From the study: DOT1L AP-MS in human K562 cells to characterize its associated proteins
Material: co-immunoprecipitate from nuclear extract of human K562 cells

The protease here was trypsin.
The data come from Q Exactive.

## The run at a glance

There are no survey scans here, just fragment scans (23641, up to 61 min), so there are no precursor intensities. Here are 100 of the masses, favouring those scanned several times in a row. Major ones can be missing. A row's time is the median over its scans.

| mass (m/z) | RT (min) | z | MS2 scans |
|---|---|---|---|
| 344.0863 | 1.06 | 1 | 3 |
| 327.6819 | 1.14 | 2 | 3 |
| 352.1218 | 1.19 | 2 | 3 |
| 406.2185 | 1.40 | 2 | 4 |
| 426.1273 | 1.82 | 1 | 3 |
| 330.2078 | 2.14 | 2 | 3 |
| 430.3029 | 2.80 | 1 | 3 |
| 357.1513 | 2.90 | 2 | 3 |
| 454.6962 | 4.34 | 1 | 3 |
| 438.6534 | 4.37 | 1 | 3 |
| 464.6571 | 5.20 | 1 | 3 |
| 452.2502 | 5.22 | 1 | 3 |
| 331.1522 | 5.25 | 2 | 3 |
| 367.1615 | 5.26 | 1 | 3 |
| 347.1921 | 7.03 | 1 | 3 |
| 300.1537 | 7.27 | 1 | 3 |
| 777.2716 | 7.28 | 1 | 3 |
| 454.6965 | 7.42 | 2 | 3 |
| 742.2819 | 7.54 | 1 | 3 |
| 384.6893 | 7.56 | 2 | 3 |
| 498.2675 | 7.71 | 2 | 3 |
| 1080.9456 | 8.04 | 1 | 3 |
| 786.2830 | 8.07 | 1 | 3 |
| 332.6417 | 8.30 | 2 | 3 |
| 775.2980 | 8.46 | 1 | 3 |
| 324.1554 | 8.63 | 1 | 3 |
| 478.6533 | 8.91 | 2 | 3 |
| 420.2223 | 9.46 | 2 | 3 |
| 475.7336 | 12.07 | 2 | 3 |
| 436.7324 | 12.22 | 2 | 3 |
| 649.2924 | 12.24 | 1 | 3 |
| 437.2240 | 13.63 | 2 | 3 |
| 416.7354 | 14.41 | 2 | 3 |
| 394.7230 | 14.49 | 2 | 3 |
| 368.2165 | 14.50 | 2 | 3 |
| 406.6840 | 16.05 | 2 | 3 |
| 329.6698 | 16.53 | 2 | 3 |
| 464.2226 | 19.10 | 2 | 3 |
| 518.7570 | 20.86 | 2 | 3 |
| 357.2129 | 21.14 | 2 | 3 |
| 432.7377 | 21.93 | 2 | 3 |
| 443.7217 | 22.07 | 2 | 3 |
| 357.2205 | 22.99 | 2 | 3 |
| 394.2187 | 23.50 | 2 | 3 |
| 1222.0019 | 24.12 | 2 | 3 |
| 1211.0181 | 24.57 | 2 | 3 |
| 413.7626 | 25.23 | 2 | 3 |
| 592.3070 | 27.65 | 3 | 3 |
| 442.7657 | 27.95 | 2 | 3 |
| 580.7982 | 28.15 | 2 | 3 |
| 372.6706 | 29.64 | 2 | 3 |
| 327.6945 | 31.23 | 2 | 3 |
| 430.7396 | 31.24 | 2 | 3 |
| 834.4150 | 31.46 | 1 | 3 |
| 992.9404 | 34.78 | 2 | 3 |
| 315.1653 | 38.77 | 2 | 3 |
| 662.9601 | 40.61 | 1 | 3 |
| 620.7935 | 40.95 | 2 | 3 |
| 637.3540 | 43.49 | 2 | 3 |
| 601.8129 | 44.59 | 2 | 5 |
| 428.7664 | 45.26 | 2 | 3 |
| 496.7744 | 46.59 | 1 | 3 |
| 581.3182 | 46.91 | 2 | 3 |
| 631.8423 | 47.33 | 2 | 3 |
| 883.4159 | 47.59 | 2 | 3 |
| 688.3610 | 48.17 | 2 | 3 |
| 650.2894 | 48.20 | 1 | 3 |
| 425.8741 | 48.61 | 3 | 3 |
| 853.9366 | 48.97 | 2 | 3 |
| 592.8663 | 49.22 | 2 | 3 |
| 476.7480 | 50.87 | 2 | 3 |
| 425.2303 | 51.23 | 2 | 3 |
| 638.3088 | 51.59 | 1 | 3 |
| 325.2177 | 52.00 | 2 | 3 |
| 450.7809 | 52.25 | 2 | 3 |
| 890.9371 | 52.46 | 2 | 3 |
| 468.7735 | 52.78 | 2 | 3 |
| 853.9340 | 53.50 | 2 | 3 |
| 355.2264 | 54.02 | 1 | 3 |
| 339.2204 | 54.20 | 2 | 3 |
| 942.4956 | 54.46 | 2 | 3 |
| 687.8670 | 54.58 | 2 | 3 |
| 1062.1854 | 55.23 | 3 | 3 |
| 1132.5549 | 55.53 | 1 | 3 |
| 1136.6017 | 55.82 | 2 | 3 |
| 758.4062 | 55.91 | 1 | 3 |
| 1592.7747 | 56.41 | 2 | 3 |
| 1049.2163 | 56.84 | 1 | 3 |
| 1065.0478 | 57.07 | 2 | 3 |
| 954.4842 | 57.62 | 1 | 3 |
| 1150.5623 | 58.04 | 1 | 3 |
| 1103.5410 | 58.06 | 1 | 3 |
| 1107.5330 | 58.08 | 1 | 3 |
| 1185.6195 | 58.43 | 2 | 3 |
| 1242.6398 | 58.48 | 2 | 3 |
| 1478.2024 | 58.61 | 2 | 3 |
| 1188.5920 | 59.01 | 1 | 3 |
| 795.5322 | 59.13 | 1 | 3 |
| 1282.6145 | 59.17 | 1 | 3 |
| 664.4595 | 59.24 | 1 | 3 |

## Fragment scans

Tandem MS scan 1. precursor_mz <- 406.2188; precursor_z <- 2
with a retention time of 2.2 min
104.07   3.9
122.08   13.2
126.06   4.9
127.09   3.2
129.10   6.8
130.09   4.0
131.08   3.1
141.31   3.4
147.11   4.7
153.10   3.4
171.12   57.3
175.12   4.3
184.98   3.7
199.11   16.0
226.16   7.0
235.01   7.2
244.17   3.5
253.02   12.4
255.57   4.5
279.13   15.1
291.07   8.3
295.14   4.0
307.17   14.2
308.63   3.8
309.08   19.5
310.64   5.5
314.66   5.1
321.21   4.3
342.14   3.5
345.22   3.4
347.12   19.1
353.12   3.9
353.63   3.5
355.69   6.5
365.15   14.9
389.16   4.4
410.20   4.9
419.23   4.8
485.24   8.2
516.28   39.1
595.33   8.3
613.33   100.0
Peak labels: 129.10 = y1-H2O, 130.09 = y1-NH3, 147.11 = y1, 171.12 = a2, 199.11 = b2, 307.17 = y6++, 355.69 = y7++, 419.23 = y4, 516.28 = y5, 595.33 = y6-H2O, 613.33 = y6
Candidate sequences:
#1 TPPPSQGK - 98%
Source protein: Myelin basic protein (MBP, P02686)

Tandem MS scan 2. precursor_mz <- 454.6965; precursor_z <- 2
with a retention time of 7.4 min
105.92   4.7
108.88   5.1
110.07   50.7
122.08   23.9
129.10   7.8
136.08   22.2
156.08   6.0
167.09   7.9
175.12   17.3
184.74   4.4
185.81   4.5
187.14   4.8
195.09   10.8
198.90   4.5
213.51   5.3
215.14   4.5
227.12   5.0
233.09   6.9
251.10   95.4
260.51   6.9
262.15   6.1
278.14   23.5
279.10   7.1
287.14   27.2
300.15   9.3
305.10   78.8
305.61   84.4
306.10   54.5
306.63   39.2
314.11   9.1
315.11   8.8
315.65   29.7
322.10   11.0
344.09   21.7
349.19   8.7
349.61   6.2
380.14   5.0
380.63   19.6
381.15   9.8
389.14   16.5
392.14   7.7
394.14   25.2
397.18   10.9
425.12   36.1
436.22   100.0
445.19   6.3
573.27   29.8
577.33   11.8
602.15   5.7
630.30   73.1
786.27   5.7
Peak labels: 110.07 = imm. H, 136.08 = imm. Y, 167.09 = internal GH-CO, 175.12 = y1, 195.09 = internal GH, 251.10 = a2, 262.15 = y2, 278.14 = y5-H2O++, 279.10 = b2, 287.14 = y5++, 315.65 = y6++, 349.19 = y3, 397.18 = y7++, 436.22 = y4, 445.19 = internal YGHS, 573.27 = y5, 630.30 = y6
Candidate sequences:
#1 DYGHSSSR - 99%
Source protein: RNA-binding motif protein, X chromosome (RBMX, P38159) (or a close relative)

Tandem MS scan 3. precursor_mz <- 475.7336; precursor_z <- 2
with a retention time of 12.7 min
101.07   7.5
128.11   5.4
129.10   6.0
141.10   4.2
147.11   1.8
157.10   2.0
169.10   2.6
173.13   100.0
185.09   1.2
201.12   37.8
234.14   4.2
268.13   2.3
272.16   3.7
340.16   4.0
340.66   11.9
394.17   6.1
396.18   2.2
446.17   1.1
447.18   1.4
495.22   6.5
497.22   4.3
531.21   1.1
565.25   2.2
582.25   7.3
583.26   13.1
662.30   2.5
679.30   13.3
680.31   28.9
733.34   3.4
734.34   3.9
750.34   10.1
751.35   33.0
Peak labels: 129.10 = y1-H2O, 141.10 = internal AP-CO, 147.11 = y1, 157.10 = internal PS-CO, 169.10 = internal AP, 173.13 = a2, 185.09 = internal PS, 201.12 = b2, 234.14 = y2, 272.16 = b3, 340.16 = y6++, 394.17 = y3, 446.17 = internal PSTC(cam), 495.22 = y4, 582.25 = y5, 679.30 = y6, 750.34 = y7
Candidate sequences:
#1 TVAPSTC(cam)SK - 99%

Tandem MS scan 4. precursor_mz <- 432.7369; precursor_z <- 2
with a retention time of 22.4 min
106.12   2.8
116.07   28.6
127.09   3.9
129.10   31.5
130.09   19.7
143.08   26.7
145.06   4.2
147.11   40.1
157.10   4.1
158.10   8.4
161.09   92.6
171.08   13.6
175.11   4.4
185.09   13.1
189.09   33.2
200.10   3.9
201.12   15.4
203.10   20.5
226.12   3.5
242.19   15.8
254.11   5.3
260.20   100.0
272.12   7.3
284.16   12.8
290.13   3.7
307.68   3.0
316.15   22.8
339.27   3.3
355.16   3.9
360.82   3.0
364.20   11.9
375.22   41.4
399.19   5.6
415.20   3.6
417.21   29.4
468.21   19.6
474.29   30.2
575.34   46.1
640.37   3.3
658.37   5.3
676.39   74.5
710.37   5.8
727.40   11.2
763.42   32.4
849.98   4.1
Peak labels: 129.10 = y1-H2O, 130.09 = y1-NH3, 147.11 = y1, 161.09 = a2, 171.08 = b2-H2O, 175.11 = internal TT-CO, 185.09 = internal TT-H2O, 189.09 = b2, 201.12 = internal TV, 203.10 = internal TT, 242.19 = y2-H2O, 260.20 = y2, 272.12 = b3-H2O, 290.13 = b3, 316.15 = internal TVD, 375.22 = y3, 474.29 = y4, 575.34 = y5, 658.37 = y6-H2O, 676.39 = y6, 763.42 = y7
Candidate sequences:
#1 TSTTVDLK - 99%

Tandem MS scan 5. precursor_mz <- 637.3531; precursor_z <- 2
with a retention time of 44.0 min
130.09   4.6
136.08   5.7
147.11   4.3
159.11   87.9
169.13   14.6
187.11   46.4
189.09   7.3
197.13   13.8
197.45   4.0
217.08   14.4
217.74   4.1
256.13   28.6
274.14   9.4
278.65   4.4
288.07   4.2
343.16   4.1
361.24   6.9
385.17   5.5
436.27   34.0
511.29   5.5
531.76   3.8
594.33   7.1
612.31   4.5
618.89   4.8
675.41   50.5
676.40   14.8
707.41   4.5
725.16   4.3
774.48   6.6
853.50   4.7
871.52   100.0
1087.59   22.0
Peak labels: 130.09 = y1-NH3, 147.11 = y1, 159.11 = a2, 169.13 = internal PV-CO, 187.11 = b2, 189.09 = internal SE-CO, 197.13 = internal PV, 217.08 = internal SE, 256.13 = b3-H2O, 274.14 = b3, 361.24 = y3, 385.17 = b4-H2O, 436.27 = y9++, 511.29 = internal PVGGTV, 675.41 = y7, 774.48 = y8, 853.50 = y9-H2O, 871.52 = y9, 1087.59 = y11
Candidate sequences:
#1 SVSEPVGGTVTIK - 99%

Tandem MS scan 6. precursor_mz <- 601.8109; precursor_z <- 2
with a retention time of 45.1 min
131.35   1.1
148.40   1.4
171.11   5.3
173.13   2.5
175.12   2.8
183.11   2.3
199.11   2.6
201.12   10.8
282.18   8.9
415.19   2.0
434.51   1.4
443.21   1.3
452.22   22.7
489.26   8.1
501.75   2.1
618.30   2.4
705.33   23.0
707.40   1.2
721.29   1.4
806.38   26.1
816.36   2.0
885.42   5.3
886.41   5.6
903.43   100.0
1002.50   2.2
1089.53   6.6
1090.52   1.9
Peak labels: 171.11 = internal PT-CO, 173.13 = a2, 175.12 = y1, 183.11 = b2-H2O, 199.11 = internal PT, 201.12 = b2, 282.18 = b3-H2O, 443.21 = y7-H2O++, 452.22 = y7++, 489.26 = y3, 501.75 = y8++, 618.30 = y4, 705.33 = y5, 806.38 = y6, 885.42 = y7-H2O, 886.41 = y7-NH3, 903.43 = y7, 1002.50 = y8, 1089.53 = y9
Candidate sequences:
#1 LSVPTSEWQR - 99%

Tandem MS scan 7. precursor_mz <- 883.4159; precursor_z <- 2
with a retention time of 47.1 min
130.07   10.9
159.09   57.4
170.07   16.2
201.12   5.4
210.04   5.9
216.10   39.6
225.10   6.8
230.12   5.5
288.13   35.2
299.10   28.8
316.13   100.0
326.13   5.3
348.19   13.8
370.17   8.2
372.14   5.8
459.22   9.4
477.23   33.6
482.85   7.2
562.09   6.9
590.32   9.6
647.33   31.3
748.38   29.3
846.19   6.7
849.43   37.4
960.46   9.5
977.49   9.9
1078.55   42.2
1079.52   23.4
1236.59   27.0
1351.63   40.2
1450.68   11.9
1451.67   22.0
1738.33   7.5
Peak labels: 159.09 = imm. W, 230.12 = internal TQ, 288.13 = a2, 316.13 = b2, 348.19 = y3, 459.22 = y4-H2O, 477.23 = y4, 590.32 = y5, 647.33 = y6, 748.38 = y7, 849.43 = y8, 960.46 = y9-NH3, 977.49 = y9, 1078.55 = y10, 1236.59 = y12, 1351.63 = y13
Candidate sequences:
#1 WEVDGTTQTTGIENSK - 99%

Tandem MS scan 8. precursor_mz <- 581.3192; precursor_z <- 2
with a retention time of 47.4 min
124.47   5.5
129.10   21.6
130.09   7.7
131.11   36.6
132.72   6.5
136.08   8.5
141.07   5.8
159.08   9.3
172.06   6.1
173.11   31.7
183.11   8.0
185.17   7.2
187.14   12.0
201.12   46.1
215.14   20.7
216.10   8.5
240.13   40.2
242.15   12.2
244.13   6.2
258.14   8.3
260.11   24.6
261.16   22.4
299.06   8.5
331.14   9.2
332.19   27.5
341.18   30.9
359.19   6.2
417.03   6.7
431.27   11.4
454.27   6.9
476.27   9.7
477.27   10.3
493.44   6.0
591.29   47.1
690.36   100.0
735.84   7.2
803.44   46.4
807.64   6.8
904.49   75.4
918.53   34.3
Peak labels: 129.10 = y1-H2O, 130.09 = y1-NH3, 141.07 = b2-H2O, 159.08 = b2, 183.11 = internal TV-H2O, 187.14 = internal TI-CO, 201.12 = internal TV, 215.14 = internal TI, 240.13 = b3-H2O, 244.13 = y2-NH3, 258.14 = b3, 260.11 = internal VC(cam), 261.16 = y2, 331.14 = internal C(cam)VA, 332.19 = y3, 341.18 = b4-H2O, 359.19 = b4, 431.27 = y4, 454.27 = b5-H2O, 591.29 = y5, 690.36 = y6, 803.44 = y7, 904.49 = y8
Candidate sequences:
#1 GTVTIVC(cam)VANK - 99%

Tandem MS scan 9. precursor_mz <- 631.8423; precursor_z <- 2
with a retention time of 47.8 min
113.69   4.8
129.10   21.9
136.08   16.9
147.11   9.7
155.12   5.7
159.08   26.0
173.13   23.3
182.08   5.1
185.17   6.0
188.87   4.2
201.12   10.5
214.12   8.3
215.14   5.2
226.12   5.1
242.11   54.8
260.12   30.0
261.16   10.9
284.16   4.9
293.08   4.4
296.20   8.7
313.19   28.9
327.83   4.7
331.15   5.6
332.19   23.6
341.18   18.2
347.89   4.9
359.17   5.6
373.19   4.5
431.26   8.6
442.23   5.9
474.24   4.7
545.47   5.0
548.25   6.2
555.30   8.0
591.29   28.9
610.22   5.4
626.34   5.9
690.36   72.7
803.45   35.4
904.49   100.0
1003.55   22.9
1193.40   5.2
Against scan 8, this peptide measures about 101.05 Da heavier. Recurring here: that scan's y2, y3, y4, y5, y6, y7 and y8. Moved by the same mass: that scan's b2 to 260.12 (b3 here).
Peak labels: 129.10 = y1-H2O, 147.11 = y1, 159.08 = b2, 173.13 = internal TV-CO, 201.12 = internal TV, 215.14 = internal TI, 242.11 = b3-H2O, 260.12 = b3, 261.16 = y2, 331.15 = internal C(cam)VA, 332.19 = y3, 341.18 = b4-H2O, 359.17 = internal VC(cam)V, 373.19 = internal IVC(cam), 431.26 = y4, 442.23 = b5-H2O, 474.24 = internal TIVC(cam), 591.29 = y5, 690.36 = y6, 803.45 = y7, 904.49 = y8
Candidate sequences:
#1 TGTVTIVC(cam)VANK - 99%

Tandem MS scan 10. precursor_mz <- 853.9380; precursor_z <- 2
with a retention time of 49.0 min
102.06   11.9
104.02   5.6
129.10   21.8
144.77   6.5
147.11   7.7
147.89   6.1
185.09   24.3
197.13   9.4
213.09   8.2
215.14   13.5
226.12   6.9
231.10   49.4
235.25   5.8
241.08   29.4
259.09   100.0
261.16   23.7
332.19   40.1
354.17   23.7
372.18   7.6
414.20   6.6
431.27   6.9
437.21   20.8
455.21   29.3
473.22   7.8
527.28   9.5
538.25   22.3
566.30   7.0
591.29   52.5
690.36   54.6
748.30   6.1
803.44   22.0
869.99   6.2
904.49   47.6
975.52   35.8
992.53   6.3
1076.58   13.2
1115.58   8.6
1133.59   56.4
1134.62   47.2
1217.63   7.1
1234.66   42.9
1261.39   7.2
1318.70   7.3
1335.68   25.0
Peak labels: 102.06 = a1, 129.10 = y1-H2O, 147.11 = y1, 197.13 = internal LT-H2O, 215.14 = internal LT, 231.10 = a2, 241.08 = b2-H2O, 259.09 = b2, 261.16 = y2, 332.19 = y3, 354.17 = b3-H2O, 372.18 = b3, 431.27 = y4, 455.21 = b4-H2O, 473.22 = b4, 591.29 = y5, 690.36 = y6, 803.44 = y7, 904.49 = y8, 975.52 = y9, 1076.58 = y10, 1115.58 = y11-H2O, 1133.59 = y11, 1217.63 = y12-NH3, 1234.66 = y12, 1335.68 = y13
Candidate sequences:
#1 EELTTGTATIVC(cam)VANK - 99%

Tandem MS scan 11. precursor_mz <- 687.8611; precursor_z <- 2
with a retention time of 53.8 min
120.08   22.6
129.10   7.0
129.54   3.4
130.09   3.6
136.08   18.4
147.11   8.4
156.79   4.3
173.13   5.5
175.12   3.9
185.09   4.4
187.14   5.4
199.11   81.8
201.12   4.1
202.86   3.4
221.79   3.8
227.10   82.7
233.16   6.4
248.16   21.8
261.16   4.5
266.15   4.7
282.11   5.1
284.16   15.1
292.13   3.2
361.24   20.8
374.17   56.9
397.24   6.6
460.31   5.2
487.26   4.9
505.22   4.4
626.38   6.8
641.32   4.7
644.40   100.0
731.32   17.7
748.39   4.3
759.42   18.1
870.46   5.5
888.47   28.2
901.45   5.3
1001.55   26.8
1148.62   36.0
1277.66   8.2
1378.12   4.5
Peak labels: 120.08 = imm. F, 129.10 = y1-H2O, 130.09 = y1-NH3, 147.11 = y1, 185.09 = internal PS, 199.11 = a2, 227.10 = b2, 233.16 = internal FL-CO, 248.16 = y2, 261.16 = internal FL, 266.15 = internal PSV-H2O, 284.16 = internal PSV, 361.24 = y3, 374.17 = b3, 397.24 = internal PSVL, 460.31 = y4, 487.26 = b4, 626.38 = y6-H2O, 644.40 = y6, 731.32 = b6, 759.42 = y7, 870.46 = y8-H2O, 888.47 = y8, 1001.55 = y9, 1148.62 = y10, 1277.66 = y11
Candidate sequences:
#1 PEFLEDPSVLTK - 99%
Source protein: Lamina-associated polypeptide 2, isoform alpha (TMPO, P42166)

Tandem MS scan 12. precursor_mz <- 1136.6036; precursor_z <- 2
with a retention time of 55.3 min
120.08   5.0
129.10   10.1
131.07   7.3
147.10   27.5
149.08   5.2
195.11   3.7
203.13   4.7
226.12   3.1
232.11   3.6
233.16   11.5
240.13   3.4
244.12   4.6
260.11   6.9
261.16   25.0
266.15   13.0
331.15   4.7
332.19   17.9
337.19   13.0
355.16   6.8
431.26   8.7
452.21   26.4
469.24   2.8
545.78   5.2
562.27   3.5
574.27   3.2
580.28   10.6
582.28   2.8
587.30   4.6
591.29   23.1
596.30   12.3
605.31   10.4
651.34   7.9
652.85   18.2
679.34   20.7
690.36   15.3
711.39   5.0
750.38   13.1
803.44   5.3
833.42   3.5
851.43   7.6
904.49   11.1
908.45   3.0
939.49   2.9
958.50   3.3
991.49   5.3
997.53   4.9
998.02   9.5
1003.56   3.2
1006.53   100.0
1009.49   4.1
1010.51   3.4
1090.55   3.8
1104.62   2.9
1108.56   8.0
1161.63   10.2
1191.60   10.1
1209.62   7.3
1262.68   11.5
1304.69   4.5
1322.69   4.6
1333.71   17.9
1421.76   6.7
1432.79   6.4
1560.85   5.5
Relative to scan 9, the neutral mass is about 1009.52 Da heavier. Shared peaks include that scan's y3, y4, y5, y6, y7 and y8.
Peak labels: 120.08 = imm. F, 129.10 = y1-H2O, 195.11 = internal PP, 232.11 = internal VC(cam)-CO, 233.16 = a2, 240.13 = internal PAA, 260.11 = internal VC(cam), 261.16 = b2, 266.15 = internal PPA, 332.19 = y3, 337.19 = internal PPAA, 431.26 = y4, 452.21 = internal PPAAD, 574.27 = y5-NH3, 580.28 = internal PPAADQ, 582.28 = internal PAADQV, 591.29 = y5, 690.36 = y6, 803.44 = y7, 904.49 = y8, 939.49 = b9, 997.53 = y20-H2O++, 998.02 = y20-NH3++, 1003.56 = y9, 1006.53 = y20++, 1104.62 = y10, 1161.63 = y11, 1262.68 = y12, 1333.71 = y13, 1432.79 = y14, 1560.85 = y15
Candidate sequences:
#1 IFPPAADQVATGTVTIVC(cam)VANK - 99%

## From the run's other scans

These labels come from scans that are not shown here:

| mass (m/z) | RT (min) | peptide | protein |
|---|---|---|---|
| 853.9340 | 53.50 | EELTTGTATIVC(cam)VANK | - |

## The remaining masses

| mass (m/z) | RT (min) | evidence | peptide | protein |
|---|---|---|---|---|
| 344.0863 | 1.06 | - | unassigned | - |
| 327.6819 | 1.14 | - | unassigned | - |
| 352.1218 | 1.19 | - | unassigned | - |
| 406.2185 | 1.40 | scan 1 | TPPPSQGK | MBP |
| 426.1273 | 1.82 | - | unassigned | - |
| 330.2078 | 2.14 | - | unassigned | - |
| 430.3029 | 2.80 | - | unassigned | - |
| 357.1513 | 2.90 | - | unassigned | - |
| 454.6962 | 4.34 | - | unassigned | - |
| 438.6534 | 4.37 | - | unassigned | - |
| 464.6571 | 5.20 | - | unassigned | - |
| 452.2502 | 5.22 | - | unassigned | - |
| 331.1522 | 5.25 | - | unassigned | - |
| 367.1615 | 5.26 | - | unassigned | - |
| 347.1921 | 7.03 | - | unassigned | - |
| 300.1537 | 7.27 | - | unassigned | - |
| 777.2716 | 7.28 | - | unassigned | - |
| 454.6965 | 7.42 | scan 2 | DYGHSSSR | RBMX (or a close relative) |
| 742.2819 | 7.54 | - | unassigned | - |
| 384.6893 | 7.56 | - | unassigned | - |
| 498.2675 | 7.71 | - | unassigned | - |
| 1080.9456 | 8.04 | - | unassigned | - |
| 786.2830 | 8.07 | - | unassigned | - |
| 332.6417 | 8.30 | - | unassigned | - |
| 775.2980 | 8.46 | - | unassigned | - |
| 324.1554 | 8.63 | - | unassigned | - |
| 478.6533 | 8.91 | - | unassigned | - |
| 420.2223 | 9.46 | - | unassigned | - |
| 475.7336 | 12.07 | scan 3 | TVAPSTC(cam)SK | - |
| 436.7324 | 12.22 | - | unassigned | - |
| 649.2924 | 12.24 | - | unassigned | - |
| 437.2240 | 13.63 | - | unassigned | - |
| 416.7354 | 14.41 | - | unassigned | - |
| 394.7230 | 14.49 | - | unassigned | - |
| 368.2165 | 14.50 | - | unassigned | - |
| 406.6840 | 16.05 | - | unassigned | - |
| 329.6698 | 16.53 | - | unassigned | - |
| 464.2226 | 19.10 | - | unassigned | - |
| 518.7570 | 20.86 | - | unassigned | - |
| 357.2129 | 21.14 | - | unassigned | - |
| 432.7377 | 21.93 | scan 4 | TSTTVDLK | - |
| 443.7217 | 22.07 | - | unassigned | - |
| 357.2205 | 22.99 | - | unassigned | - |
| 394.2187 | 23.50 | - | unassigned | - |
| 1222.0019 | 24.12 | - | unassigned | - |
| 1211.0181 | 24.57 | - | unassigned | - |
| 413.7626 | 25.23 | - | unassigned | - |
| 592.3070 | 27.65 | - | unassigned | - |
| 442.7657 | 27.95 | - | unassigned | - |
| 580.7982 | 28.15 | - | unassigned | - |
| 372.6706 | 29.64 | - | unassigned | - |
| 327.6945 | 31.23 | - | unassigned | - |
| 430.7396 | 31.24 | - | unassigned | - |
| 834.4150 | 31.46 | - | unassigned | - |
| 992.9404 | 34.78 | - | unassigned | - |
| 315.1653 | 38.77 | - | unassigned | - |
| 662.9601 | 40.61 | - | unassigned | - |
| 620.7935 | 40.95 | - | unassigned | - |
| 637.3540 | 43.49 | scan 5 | SVSEPVGGTVTIK | - |
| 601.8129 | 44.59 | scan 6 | LSVPTSEWQR | - |
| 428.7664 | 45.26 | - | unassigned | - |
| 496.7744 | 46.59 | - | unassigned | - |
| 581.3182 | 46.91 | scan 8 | GTVTIVC(cam)VANK | - |
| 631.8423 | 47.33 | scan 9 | TGTVTIVC(cam)VANK | - |
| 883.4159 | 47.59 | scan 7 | WEVDGTTQTTGIENSK | - |
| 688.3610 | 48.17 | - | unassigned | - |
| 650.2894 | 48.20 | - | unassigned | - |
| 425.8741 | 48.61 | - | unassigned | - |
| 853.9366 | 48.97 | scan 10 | EELTTGTATIVC(cam)VANK | - |
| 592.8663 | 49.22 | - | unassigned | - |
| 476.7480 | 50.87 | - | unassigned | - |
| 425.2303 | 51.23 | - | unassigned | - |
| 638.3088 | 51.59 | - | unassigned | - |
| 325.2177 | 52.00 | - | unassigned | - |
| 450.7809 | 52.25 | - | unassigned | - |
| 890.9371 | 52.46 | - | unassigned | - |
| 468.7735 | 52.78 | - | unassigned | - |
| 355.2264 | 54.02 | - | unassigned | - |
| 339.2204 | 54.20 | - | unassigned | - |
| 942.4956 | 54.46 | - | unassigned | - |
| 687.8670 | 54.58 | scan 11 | PEFLEDPSVLTK | TMPO |
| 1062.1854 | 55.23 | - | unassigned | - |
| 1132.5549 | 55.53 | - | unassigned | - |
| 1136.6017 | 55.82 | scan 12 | IFPPAADQVATGTVTIVC(cam)VANK | - |
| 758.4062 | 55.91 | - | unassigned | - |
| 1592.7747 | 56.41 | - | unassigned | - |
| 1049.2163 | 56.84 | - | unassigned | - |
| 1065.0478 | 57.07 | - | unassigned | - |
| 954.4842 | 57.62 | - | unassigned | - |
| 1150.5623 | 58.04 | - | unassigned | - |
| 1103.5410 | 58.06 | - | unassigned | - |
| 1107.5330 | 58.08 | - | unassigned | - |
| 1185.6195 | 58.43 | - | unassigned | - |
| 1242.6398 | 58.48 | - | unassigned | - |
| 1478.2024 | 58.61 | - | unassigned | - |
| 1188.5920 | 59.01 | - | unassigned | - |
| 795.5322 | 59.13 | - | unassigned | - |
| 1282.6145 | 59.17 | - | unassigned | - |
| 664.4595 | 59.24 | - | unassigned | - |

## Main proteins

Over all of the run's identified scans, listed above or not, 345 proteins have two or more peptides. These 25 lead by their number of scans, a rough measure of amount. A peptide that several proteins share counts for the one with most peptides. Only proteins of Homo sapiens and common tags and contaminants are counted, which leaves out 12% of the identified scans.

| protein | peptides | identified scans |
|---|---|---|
| Streptavidin (P22629, Streptomyces avidinii), a common contaminant | 11 | 89 |
| Keratin, type II cytoskeletal 1 (KRT1, P04264), a common contaminant | 41 | 62 |
| Keratin, type I cytoskeletal 10 (KRT10, P13645), a common contaminant | 25 | 38 |
| Keratin, type I cytoskeletal 9 (KRT9, P35527), a common contaminant | 23 | 34 |
| Trypsin (P00761, Sus scrofa), a common contaminant | 17 | 33 |
| Heterogeneous nuclear ribonucleoproteins C1/C2 (HNRNPC, P07910) | 19 | 31 |
| Keratin, type II cytoskeletal 2 epidermal (KRT2, P35908), a common contaminant | 25 | 29 |
| Tubulin beta-4B chain (TUBB4B, P68371) | 17 | 28 |
| RNA-binding motif protein, X chromosome (RBMX, P38159) | 21 | 27 |
| Sodium/potassium-transporting ATPase subunit alpha-3 (ATP1A3, P13637) | 24 | 25 |
| Vimentin (VIM, P08670) | 22 | 24 |
| Heterogeneous nuclear ribonucleoprotein M (HNRNPM, P52272) | 21 | 23 |
| Thyroid hormone receptor-associated protein 3 (THRAP3, Q9Y2W1) | 19 | 20 |
| Telomere-associated protein RIF1 (RIF1, Q5UIP0) | 19 | 20 |
| Actin, cytoplasmic 2 (ACTG1, P63261) (or a close relative) | 13 | 20 |
| Tubulin alpha-1A chain (TUBA1A, Q71U36) (or a close relative) | 17 | 19 |
| Spectrin alpha chain, non-erythrocytic 1 (SPTAN1, Q13813) | 18 | 18 |
| Matrin-3 (MATR3, P43243) | 16 | 18 |
| Clathrin heavy chain 1 (CLTC, Q00610) | 17 | 17 |
| DNA repair protein RAD50 (RAD50, Q92878) | 16 | 16 |
| Splicing factor 3A subunit 1 (SF3A1, Q15459) | 14 | 16 |
| Keratin, type I cytoskeletal 14 (KRT14, P02533), a common contaminant | 12 | 15 |
| Heterogeneous nuclear ribonucleoproteins A2/B1 (HNRNPA2B1, P22626) | 12 | 15 |
| Interleukin enhancer-binding factor 3 (ILF3, Q12906) | 12 | 14 |
| Keratin, type I cytoskeletal 18 (KRT18, P05783) | 12 | 14 |